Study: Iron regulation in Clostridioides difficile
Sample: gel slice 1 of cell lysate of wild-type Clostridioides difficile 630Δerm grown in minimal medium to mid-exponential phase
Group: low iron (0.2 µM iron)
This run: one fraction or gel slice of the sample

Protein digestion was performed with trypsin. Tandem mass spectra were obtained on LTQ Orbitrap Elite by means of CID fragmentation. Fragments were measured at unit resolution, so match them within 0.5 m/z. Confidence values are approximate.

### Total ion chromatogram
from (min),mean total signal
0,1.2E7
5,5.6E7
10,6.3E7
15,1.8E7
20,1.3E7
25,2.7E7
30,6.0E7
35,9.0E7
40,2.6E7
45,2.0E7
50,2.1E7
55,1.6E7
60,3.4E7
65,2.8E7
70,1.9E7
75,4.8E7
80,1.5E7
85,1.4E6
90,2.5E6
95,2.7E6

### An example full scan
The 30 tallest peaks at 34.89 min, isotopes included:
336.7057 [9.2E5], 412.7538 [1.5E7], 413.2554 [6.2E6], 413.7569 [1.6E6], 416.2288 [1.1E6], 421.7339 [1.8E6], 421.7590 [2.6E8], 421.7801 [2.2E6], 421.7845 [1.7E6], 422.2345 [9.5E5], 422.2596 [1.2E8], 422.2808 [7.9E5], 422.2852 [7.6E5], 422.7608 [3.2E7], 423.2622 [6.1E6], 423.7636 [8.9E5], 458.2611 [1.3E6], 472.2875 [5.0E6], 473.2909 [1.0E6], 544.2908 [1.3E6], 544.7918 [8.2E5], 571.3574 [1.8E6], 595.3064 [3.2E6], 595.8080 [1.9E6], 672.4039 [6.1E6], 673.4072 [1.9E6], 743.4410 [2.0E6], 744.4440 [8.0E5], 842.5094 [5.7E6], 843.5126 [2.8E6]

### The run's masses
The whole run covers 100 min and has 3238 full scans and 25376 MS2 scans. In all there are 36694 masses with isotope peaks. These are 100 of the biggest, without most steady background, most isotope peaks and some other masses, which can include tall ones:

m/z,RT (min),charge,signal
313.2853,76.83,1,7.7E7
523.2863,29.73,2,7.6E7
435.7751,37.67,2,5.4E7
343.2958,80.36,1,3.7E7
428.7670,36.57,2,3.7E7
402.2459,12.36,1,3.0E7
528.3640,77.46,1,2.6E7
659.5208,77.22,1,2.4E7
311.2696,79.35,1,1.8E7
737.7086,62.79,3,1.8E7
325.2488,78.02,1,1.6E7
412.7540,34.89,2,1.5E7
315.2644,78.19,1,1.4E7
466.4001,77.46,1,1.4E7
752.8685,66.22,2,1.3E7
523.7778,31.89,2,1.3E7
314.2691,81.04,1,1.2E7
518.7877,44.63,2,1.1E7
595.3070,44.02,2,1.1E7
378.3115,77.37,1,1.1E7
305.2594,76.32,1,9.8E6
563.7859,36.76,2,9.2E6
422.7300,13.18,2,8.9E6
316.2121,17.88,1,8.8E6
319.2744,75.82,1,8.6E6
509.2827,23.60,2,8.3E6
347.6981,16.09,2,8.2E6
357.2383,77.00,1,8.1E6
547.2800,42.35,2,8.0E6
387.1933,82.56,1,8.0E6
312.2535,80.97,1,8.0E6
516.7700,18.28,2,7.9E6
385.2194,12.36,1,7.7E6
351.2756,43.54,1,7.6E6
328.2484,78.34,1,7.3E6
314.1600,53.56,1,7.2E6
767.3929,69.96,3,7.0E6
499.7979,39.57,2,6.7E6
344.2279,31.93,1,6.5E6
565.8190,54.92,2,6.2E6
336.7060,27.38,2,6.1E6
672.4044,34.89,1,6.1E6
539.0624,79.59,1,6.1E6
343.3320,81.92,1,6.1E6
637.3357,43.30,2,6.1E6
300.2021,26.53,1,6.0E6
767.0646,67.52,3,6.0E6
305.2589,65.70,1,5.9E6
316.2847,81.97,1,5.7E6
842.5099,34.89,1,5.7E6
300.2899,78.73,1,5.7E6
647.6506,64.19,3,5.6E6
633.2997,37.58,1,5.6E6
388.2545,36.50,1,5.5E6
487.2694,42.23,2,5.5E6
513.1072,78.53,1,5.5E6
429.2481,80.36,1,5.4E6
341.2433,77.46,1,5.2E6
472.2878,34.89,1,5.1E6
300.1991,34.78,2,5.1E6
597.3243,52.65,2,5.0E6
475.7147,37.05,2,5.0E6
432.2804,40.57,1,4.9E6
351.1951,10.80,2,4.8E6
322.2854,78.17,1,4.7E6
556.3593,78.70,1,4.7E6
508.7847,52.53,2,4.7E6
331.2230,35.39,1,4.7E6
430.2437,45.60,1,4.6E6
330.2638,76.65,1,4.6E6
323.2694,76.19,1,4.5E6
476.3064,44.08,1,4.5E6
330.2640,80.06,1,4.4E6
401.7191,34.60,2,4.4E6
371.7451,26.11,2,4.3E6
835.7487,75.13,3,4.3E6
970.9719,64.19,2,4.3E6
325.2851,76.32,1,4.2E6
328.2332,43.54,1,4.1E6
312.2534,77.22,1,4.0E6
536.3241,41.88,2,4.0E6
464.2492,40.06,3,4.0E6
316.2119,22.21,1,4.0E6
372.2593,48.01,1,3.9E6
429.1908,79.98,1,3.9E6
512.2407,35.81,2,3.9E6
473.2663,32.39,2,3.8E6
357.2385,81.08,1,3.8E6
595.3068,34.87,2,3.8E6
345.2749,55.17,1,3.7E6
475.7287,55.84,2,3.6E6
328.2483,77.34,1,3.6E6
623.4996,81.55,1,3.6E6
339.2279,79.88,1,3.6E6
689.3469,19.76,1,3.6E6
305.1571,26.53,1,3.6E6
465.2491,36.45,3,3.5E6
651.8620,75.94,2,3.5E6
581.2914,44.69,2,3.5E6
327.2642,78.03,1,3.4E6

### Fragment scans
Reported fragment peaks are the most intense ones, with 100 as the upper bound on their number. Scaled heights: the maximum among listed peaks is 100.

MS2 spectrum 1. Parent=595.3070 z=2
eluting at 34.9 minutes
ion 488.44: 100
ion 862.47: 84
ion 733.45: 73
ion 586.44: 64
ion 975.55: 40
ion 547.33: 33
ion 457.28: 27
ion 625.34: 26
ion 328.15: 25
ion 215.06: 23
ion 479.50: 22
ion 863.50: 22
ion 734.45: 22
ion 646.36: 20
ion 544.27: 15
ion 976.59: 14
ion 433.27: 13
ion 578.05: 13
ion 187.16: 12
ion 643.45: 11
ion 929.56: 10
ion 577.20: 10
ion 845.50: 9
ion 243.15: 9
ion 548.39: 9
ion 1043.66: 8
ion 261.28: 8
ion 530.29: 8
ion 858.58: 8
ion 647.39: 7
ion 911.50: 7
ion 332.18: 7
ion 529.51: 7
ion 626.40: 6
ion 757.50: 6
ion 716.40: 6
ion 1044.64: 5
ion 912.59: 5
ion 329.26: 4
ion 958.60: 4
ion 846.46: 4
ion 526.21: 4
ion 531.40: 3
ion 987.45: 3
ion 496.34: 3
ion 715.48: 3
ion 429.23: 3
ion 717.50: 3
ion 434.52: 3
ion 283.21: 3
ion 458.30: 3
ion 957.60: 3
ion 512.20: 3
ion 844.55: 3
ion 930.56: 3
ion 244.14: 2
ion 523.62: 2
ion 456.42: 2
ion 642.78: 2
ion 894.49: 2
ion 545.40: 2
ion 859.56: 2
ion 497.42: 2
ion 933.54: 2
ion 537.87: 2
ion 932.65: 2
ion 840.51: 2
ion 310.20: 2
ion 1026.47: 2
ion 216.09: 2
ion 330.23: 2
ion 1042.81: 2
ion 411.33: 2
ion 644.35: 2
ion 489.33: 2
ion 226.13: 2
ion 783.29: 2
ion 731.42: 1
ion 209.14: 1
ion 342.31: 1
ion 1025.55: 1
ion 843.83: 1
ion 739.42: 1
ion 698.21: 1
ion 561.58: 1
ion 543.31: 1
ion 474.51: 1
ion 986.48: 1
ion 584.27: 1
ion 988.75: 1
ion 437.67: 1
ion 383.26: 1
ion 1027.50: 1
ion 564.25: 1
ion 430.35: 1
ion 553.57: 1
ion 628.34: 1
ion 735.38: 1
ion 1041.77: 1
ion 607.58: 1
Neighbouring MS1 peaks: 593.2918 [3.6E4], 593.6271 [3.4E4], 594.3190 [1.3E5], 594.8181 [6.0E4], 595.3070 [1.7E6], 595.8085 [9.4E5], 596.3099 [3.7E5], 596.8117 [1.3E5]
Match: DVIESVNTANK
Conf.: 99%
Protein: P-type Ca(2+) transporter (BN1095_260025, A0A069A961)
Ions assigned: y2 261.28 | y3 332.18 | y4 433.27 | y5 547.33 | y6 646.36 | y7 733.45 | y8 862.47 | y9 975.55 | y9++ 488.44 | b2 215.06 | b3 328.15 | b4 457.28 | b5 544.27 | b6 643.45 | b7 757.50 | b8 858.58 | b9 929.56 | b10 1043.66 | y2-H2O 243.15 | y5-NH3 530.29 | y7-H2O 715.48 | y7-NH3 716.40 | y8-NH3 845.50 | y9-H2O 957.60 | y9-NH3 958.60 | y9-H2O++ 479.50 | b5-H2O 526.21 | b6-H2O 625.34 | b9-H2O 911.50 | a2 187.16 | a4 429.23 | p-H2O++ 586.44 | b4 isotope 458.30 | y5-NH3 isotope 531.40 | b5 isotope 545.40 | y5 isotope 548.39 | b6-H2O isotope 626.40 | b6 isotope 644.35 | y6 isotope 647.39 | y7-NH3 isotope 717.50 | y7 isotope 734.45 | y8-NH3 isotope 846.46 | b8 isotope 859.56 | y8 isotope 863.50 | b9 isotope 930.56 | y9 isotope 976.59 | b10 isotope 1044.64

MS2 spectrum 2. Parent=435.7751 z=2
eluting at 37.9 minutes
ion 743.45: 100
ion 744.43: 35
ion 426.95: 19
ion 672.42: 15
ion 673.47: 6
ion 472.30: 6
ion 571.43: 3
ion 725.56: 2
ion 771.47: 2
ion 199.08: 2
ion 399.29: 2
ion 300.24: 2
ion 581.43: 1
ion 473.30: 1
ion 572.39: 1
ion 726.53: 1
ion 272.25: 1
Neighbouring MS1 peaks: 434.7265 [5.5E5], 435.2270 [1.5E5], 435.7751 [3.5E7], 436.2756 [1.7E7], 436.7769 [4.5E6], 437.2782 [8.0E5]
Match: LVSVSLPR
Conf.: 90%
Protein: Large ribosomal subunit protein uL5 (rplE, A0A031WBT3)
Ions assigned: y4 472.30 | b3 300.24 | b4 399.29 | b6-H2O 581.43 | p-H2O++ 426.95 | y4 isotope 473.30

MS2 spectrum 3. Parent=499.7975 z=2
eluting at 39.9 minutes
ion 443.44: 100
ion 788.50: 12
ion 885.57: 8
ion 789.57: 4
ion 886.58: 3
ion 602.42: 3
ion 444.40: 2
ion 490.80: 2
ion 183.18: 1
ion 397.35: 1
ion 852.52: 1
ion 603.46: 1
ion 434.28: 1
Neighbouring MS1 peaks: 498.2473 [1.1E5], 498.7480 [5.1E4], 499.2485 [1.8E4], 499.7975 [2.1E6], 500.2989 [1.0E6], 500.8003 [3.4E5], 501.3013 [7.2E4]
Match: IPGEVISGVK
Conf.: 90%
Protein: PTS system mannose-specific EIID component (manZ_5, A0A031WBE3)
Ions assigned: y6 602.42 | y8 788.50 | y9 885.57 | y9++ 443.44 | b4 397.35 | b9 852.52 | a2 183.18 | y6 isotope 603.46 | y8 isotope 789.57 | y9 isotope 886.58

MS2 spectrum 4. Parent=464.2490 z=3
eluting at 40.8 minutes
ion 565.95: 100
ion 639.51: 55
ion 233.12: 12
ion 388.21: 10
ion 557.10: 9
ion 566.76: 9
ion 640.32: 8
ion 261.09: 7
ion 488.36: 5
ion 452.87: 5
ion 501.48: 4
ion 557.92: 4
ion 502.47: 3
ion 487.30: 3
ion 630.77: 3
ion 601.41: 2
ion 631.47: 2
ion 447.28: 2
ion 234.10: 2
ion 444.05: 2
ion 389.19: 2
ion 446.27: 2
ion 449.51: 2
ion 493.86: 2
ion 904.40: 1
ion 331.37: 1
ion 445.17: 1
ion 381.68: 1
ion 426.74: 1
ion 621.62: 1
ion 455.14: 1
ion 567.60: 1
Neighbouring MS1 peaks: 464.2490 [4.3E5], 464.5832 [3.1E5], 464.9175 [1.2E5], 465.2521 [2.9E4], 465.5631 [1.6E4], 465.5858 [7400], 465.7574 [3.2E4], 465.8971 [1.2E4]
Match: LFERDENVIQK
Conf.: 99%
Protein: Ferrous iron transport protein B (feoB1, Q18BZ8)
Ions assigned: y3 388.21 | y4 487.30 | y5 601.41 | y8++ 501.48 | y9++ 565.95 | y10++ 639.51 | b2 261.09 | b7 904.40 | b7++ 452.87 | a2 233.12 | y9-H2O++ or y9-NH3++ 557.10 | y3 isotope 389.19

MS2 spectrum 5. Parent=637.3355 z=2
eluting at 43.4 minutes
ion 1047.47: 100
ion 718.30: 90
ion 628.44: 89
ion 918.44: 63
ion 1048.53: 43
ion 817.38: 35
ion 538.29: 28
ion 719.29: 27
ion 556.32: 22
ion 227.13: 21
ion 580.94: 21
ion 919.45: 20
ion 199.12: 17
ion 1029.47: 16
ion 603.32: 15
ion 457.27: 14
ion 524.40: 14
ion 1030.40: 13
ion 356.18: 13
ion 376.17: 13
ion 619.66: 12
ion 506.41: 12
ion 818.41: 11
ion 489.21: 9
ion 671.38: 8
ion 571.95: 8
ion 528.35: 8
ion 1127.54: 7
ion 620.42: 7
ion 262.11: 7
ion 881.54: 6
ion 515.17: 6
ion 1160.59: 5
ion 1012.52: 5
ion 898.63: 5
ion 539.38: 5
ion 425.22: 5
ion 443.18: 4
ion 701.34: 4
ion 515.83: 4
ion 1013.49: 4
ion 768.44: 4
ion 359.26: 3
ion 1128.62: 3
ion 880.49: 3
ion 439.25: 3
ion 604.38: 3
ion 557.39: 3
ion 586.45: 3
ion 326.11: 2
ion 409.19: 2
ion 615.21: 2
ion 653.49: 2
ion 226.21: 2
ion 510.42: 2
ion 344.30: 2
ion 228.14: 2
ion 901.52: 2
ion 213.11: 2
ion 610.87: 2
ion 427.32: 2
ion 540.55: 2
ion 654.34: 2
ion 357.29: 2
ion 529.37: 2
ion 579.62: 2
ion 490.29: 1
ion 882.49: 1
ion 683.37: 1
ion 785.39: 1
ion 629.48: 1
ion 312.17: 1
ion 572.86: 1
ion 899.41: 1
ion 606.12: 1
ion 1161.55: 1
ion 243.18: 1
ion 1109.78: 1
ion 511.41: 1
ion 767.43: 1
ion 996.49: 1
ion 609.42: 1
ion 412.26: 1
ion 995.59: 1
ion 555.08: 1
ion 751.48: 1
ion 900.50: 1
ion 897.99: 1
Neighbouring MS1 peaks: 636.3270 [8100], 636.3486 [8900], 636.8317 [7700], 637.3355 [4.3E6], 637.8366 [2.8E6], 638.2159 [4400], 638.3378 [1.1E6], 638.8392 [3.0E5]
Match: ILETVDNLNDK
Conf.: 99%
Protein: Magnesium-transporting ATPase, P-type 1 (mgtA, Q180M0)
Ions assigned: y2 262.11 | y3 376.17 | y4 489.21 | y5 603.32 | y6 718.30 | y7 817.38 | y7++ 409.19 | y8 918.44 | y9 1047.47 | y9++ 524.40 | y10 1160.59 | y10++ 580.94 | b2 227.13 | b3 356.18 | b4 457.27 | b5 556.32 | b6 671.38 | b9 1012.52 | b10 1127.54 | y6-NH3 701.34 | y9-H2O 1029.47 | b4-H2O 439.25 | b5-H2O 538.29 | b7-NH3 768.44 | b8-H2O 880.49 | b8-NH3 881.54 | a2 199.12 | a5 528.35 | p-H2O++ 628.44 | b3 isotope 357.29 | y4 isotope 490.29 | b5-H2O isotope 539.38 | b5 isotope 557.39 | y5 isotope 604.38 | y6 isotope 719.29 | y7 isotope 818.41 | b8-NH3 isotope 882.49 | y8 isotope 919.45 | b9 isotope 1013.49 | y9-H2O isotope 1030.40 | y9 isotope 1048.53 | b10 isotope 1128.62 | y10 isotope 1161.55

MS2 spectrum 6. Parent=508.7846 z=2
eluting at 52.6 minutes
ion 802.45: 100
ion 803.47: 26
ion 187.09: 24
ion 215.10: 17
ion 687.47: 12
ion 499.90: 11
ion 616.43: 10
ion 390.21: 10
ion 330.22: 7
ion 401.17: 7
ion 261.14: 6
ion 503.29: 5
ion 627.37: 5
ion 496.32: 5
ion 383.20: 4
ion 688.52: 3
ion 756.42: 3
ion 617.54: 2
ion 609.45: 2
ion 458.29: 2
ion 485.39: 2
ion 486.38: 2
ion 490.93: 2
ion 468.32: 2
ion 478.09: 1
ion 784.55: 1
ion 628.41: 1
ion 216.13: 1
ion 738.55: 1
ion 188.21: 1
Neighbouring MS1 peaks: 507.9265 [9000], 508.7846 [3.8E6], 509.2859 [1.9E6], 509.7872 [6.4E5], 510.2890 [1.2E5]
Match: TLDAILEGGK
Conf.: 99%
Protein: Membrane protein (KRM00_003069, A0A2S1QI08)
Ions assigned: y3 261.14 | y4 390.21 | y5 503.29 | y6 616.43 | y7 687.47 | y8 802.45 | b2 215.10 | b3 330.22 | b4 401.17 | b6 627.37 | b7 756.42 | b4-H2O 383.20 | b5-H2O 496.32 | a2 or y2-NH3 187.09 | p-H2O++ 499.90 | y6 isotope 617.54 | b6 isotope 628.41 | y7 isotope 688.52 | y8 isotope 803.47

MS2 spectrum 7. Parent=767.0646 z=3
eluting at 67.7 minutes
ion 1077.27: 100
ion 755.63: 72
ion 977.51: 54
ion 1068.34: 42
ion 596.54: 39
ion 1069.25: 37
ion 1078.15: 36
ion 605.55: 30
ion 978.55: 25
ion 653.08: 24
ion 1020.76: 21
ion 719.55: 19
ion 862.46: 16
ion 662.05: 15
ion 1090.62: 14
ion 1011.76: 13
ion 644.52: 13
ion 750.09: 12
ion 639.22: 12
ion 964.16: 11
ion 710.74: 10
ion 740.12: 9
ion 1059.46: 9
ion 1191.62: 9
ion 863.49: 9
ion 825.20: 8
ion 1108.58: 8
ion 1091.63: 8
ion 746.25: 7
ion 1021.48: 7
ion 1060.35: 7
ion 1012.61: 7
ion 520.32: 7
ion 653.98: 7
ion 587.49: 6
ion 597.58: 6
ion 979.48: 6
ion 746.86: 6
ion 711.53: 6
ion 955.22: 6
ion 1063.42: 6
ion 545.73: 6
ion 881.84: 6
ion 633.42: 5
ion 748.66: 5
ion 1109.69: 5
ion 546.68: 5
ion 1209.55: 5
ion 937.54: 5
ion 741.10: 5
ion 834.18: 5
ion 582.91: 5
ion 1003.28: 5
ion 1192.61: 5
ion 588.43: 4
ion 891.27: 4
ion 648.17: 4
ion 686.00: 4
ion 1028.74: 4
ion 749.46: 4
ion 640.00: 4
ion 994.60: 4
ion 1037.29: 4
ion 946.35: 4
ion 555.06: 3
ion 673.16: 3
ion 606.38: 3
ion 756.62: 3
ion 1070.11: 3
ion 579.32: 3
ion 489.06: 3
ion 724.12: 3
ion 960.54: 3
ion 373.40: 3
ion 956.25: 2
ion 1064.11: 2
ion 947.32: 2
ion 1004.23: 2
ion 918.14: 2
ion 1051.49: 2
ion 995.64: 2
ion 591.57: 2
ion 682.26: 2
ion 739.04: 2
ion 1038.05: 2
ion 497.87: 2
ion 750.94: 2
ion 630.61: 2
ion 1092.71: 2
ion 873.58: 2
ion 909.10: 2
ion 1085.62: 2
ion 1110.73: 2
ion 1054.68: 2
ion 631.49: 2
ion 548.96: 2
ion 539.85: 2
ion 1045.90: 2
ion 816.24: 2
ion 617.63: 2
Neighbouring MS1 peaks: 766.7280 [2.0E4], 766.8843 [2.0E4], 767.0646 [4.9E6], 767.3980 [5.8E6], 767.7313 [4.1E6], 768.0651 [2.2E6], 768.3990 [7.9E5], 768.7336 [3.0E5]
Match: IITHPNFNGNTLDNDIM[+15.9949]LIK
Conf.: 99%
Protein: Trypsin (P00761, Sus scrofa), a common contaminant
Ions assigned: y3 373.40 | y4 520.32 | y5 633.42 | y7 862.46 | y8 977.51 | y9 1090.62 | y10 1191.62 | y10++ 596.54 | y13++ 739.04 | y16++ 918.14 | b8 937.54 | b9 994.60 | b10 1108.58 | b11 1209.55 | b11++ 605.55 | b12++ 662.05 | b13++ 719.55 | b17++ 964.16 | b18++ 1020.76 | b19++ 1077.27 | y11-H2O++ 644.52 | b18-H2O++ 1011.76 | b12-H2O++ or y11++ 653.08 | b13-H2O++ or b13-NH3++ 710.74 | y7 isotope 863.49 | y8 isotope 978.55 | b9 isotope 995.64 | y9 isotope 1091.63 | b10 isotope 1109.69 | y10 isotope 1192.61

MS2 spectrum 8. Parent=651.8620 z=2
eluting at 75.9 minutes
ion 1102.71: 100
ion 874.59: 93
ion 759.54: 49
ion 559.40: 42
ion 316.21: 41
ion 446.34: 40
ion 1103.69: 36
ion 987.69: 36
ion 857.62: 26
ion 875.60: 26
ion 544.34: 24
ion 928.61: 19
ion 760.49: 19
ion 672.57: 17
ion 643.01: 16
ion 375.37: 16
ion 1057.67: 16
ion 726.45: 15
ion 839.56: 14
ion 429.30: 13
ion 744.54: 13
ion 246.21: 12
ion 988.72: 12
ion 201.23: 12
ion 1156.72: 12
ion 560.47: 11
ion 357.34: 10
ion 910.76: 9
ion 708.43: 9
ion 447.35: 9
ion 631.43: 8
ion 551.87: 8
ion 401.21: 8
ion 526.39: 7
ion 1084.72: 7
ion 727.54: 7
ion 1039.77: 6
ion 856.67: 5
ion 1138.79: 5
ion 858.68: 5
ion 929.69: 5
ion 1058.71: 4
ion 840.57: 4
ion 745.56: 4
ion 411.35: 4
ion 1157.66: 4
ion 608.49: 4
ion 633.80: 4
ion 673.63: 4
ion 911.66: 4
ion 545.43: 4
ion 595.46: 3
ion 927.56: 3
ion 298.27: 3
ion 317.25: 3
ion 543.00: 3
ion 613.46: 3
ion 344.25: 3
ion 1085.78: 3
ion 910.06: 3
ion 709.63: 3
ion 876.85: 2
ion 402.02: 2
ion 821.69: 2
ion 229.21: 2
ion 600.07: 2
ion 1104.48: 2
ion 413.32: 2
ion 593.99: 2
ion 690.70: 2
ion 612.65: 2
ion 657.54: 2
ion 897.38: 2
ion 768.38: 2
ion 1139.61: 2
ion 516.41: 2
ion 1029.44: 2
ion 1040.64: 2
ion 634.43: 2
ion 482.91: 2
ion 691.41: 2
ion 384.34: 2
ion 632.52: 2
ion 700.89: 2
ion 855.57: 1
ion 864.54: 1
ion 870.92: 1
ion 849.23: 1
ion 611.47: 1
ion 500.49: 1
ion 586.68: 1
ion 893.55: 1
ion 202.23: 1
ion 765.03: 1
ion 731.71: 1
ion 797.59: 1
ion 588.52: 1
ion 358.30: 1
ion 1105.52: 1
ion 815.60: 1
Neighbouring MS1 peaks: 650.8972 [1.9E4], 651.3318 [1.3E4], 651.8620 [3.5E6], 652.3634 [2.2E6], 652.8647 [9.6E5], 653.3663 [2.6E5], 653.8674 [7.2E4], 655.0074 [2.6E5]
Match: SLDLDSIIAEVK
Conf.: 99%
Protein: Keratin, type II cytoskeletal 1 (KRT1, P04264, Homo sapiens) (or a close relative), a common contaminant
Ions assigned: y2 246.21 | y3 375.37 | y4 446.34 | y5 559.40 | y6 672.57 | y7 759.54 | y8 874.59 | y9 987.69 | y10 1102.71 | y10++ 551.87 | y11++ 608.49 | b2 201.23 | b3 316.21 | b4 429.30 | b5 544.34 | b6 631.43 | b7 744.54 | b8 857.62 | b9 928.61 | b10 1057.67 | b11 1156.72 | y2-NH3 229.21 | y3-H2O 357.34 | y8-H2O 856.67 | y10-H2O 1084.72 | b3-H2O 298.27 | b4-H2O 411.35 | b5-H2O 526.39 | b6-H2O 613.46 | b7-H2O 726.45 | b8-H2O 839.56 | b10-H2O 1039.77 | b11-H2O 1138.79 | p-H2O++ 643.01 | y4 isotope 447.35 | b5 isotope 545.43 | y5 isotope 560.47 | b6 isotope 632.52 | y6 isotope 673.63 | b7-H2O isotope 727.54 | b7 isotope 745.56 | y7 isotope 760.49 | b8-H2O isotope 840.57 | b8 isotope 858.68 | y8 isotope 875.60 | b9 isotope 929.69 | y9 isotope 988.72 | b10-H2O isotope 1040.64 | b10 isotope 1058.71 | y10-H2O isotope 1085.78 | y10 isotope 1103.69 | b11-H2O isotope 1139.61 | b11 isotope 1157.66

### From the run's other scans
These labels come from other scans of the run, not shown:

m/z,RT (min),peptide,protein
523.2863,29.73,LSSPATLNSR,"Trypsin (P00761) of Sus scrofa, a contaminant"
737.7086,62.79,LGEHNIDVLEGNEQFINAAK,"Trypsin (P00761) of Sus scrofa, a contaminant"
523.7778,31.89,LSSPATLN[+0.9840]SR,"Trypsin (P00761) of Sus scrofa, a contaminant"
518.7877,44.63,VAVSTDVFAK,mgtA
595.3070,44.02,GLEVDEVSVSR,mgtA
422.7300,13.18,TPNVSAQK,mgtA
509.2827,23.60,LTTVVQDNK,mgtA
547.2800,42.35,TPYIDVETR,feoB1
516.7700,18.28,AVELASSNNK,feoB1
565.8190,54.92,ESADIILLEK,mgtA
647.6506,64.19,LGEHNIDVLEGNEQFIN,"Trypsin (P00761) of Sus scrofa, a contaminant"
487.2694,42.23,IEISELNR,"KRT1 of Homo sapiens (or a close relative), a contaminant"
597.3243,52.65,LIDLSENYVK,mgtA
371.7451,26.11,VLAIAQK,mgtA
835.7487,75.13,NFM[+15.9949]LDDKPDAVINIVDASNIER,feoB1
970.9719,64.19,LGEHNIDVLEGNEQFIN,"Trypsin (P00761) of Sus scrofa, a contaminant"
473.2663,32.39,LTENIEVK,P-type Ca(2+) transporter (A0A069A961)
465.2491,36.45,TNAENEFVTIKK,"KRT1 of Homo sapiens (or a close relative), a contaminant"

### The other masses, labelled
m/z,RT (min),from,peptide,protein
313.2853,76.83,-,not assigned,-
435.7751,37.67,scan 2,LVSVSLPR,rplE
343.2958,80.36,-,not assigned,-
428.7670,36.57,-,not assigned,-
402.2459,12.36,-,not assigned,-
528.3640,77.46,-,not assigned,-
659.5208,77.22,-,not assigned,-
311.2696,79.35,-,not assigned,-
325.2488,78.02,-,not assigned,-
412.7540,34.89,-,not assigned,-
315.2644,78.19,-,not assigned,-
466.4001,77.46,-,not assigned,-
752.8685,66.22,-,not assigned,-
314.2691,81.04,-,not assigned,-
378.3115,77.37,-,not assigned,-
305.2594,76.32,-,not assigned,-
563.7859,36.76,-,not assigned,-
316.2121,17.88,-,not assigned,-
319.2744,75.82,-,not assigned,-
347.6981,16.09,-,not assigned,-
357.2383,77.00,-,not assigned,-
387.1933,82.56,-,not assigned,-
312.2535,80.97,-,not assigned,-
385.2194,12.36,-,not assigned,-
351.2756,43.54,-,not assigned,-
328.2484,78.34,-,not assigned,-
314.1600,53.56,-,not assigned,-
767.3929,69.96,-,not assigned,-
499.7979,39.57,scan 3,IPGEVISGVK,PTS system mannose-specific EIID component (A0A031WBE3)
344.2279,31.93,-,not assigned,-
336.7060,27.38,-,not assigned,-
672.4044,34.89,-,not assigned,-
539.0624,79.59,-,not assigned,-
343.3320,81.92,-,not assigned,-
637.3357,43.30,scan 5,ILETVDNLNDK,mgtA
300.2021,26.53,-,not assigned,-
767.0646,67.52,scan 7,IITHPNFNGNTLDNDIM[+15.9949]LIK,"Trypsin (P00761) of Sus scrofa, a contaminant"
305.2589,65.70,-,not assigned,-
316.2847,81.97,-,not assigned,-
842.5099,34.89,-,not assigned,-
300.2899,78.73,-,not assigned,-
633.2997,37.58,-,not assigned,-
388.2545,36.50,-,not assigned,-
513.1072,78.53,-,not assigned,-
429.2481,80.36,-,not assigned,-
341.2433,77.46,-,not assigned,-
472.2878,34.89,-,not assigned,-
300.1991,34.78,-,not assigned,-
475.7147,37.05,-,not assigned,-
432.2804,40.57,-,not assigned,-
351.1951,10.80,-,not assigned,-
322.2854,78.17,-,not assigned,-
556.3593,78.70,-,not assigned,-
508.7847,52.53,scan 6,TLDAILEGGK,Membrane protein (A0A2S1QI08)
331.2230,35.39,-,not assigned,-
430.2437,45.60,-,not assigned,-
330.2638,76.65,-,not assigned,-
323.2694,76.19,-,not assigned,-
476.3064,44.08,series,"probably an ethoxylated polymer, one of a series with steps of C2H4O",-
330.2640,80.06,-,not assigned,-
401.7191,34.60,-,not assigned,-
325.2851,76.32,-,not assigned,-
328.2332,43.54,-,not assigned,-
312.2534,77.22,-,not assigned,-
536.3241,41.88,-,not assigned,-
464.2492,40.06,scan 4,LFERDENVIQK,feoB1
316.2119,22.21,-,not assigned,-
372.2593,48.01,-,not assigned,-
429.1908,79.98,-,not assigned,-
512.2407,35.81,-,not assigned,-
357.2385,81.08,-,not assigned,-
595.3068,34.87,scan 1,DVIESVNTANK,P-type Ca(2+) transporter (A0A069A961)
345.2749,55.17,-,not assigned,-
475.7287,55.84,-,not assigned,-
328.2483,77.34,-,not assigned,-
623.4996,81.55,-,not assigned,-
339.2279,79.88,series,"probably an ethoxylated polymer, one of a series with steps of C2H4O",-
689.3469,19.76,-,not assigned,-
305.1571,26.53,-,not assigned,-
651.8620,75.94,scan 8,SLDLDSIIAEVK,"KRT1 of Homo sapiens (or a close relative), a contaminant"
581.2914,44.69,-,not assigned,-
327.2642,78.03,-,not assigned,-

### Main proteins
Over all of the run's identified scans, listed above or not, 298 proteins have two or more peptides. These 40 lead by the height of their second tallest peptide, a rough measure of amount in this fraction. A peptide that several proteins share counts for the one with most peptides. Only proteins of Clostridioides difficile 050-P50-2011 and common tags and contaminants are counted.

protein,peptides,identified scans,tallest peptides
"Trypsin (P00761, Sus scrofa), a common contaminant",22,239,2.6E8 7.6E7 1.8E7
"Magnesium-transporting ATPase, P-type 1 (mgtA, Q180M0)",45,287,1.1E7 1.1E7 8.9E6
"Ferrous iron transport protein B (feoB1, Q18BZ8)",30,138,8.0E6 7.9E6 4.3E6
"Keratin, type II cytoskeletal 1 (KRT1, P04264, Homo sapiens), a common contaminant",47,170,1.4E7 5.5E6 5.5E6
"P-type Ca(2+) transporter (BN1095_260025, A0A069A961)",44,163,3.8E6 3.8E6 2.9E6
"PTS system mannose-specific EIID component (manZ_5, A0A031WBE3)",13,37,6.7E6 3.3E6 2.0E6
"Membrane protein (KRM00_003069, A0A2S1QI08)",6,15,4.7E6 2.7E6 6.0E5
"Keratin, type I cytoskeletal 10 (KRT10, P13645, Homo sapiens), a common contaminant",36,110,2.3E6 2.1E6 1.9E6
"Keratin, type I cytoskeletal 9 (KRT9, P35527, Homo sapiens), a common contaminant",33,113,2.9E6 1.9E6 1.8E6
"ABC transporter sugar-family permease (SAMEA1402399_01979, A0AB74QH70)",6,16,2.4E6 1.7E6 8.0E5
"Sodium:amino acid symporter (NCTC13307_02178, A0A381IAC5)",8,11,1.4E6 1.3E6 7.5E4
"Precursor of the S-layer proteins (slpA, Q183M8)",61,159,2.3E6 1.2E6 1.1E6
"Keratin, type II cytoskeletal 2 epidermal (KRT2, P35908, Homo sapiens), a common contaminant",31,65,1.4E6 9.5E5 7.4E5
"Large ribosomal subunit protein bL28 (rpmB, Q182Q0)",2,4,1.1E6 9.5E5
"K/Mg/Cd/Cu/Zn/Na/Ca/Na/H-transporting P-type ATPase (CD630_03130, Q18D50)",44,102,1.0E6 9.3E5 8.5E5
"Ion-translocating oxidoreductase complex subunit D (rnfD, A0AAX3GWA9)",4,10,9.3E5 8.8E5 1.7E5
"Rubrerythrin (rbr, Q18A24)",14,40,1.1E6 8.7E5 5.3E5
"ABC-type transport system, iron-family extracellular substrate-binding protein (CD630_16500, Q186K4)",20,43,1.5E6 8.6E5 7.7E5
"PTS system mannose/fructose/sorbose transporter subunit IIC (agaC, A0AAX3H3R3)",4,19,3.2E6 7.3E5 3.0E5
"Membrane protein (SAMEA1710456_00339, A0AAX3GVM6)",3,5,1.2E6 6.5E5 1.4E5
"Probable membrane transporter protein (SAMEA1710456_01502, A0AAX3GYX8)",3,4,2.8E6 6.5E5 3.6E5
"D-proline reductase proprotein prdA (prdA, Q17ZY9)",20,32,7.7E5 6.4E5 3.5E5
"Small ribosomal subunit protein uS4 (rpsD, Q18CI6)",12,20,1.3E6 6.2E5 2.5E5
"Oxidative stress glutamate synthase (gltB, A0AB74QB90)",14,20,5.8E5 5.6E5 3.4E5
"Sodium/glutamate symporter (SAMEA3375112_00015, A0A9X8RFB1)",5,9,8.8E5 5.5E5 2.1E5
"Albumin (ALB, P02768, Homo sapiens), a common contaminant",16,26,6.1E5 5.4E5 4.4E5
"Penicillin-binding protein 1A (BN1095_480013, A0A069A6Z7)",23,38,6.5E5 5.3E5 3.0E5
"Flagellin (fliC, Q18CX7)",15,34,1.5E6 5.1E5 4.1E5
"Keratin, type II cytoskeletal 6A (KRT6A, P02538, Homo sapiens), a common contaminant",19,30,6.3E5 4.9E5 3.4E5
"Uncharacterized protein (KRM00_002204, A0A346WRW8)",9,27,1.0E6 4.8E5 3.7E5
"Preprotein translocase, yajc subunit (CD630_28010, Q183N6)",6,14,6.0E5 4.8E5 2.0E5
"ATP-dependent zinc metalloprotease FtsH (ftsH_3, A0A160X5H7)",23,40,7.5E5 4.5E5 2.3E5
"Protein translocase subunit SecY (prlA, A0AAX3H4F5)",5,9,1.4E6 4.2E5 2.7E5
"Elongation factor Tu (tuf1, Q18CE4)",19,73,7.9E5 4.0E5 2.5E5
Proline racemase (A8DEZ8),14,21,1.9E6 3.7E5 2.5E5
"Flagellar M-ring protein (fliF, Q18CY4)",14,20,4.2E5 3.7E5 2.6E5
"Pyruvate:ferredoxin oxidoreductase (pfo, Q183B6)",29,52,4.5E5 3.4E5 3.4E5
"Keratin, type I cytoskeletal 16 (KRT16, P08779, Homo sapiens), a common contaminant",18,31,1.1E6 3.4E5 3.2E5
"Xanthine/uracil/thiamine/ascorbate permease family protein (pbuG, A0AB74R0W3)",5,7,4.4E5 3.2E5 3.1E5
"Membrane protein (CD630_12840, Q18BE5)",19,33,3.4E5 3.1E5 2.6E5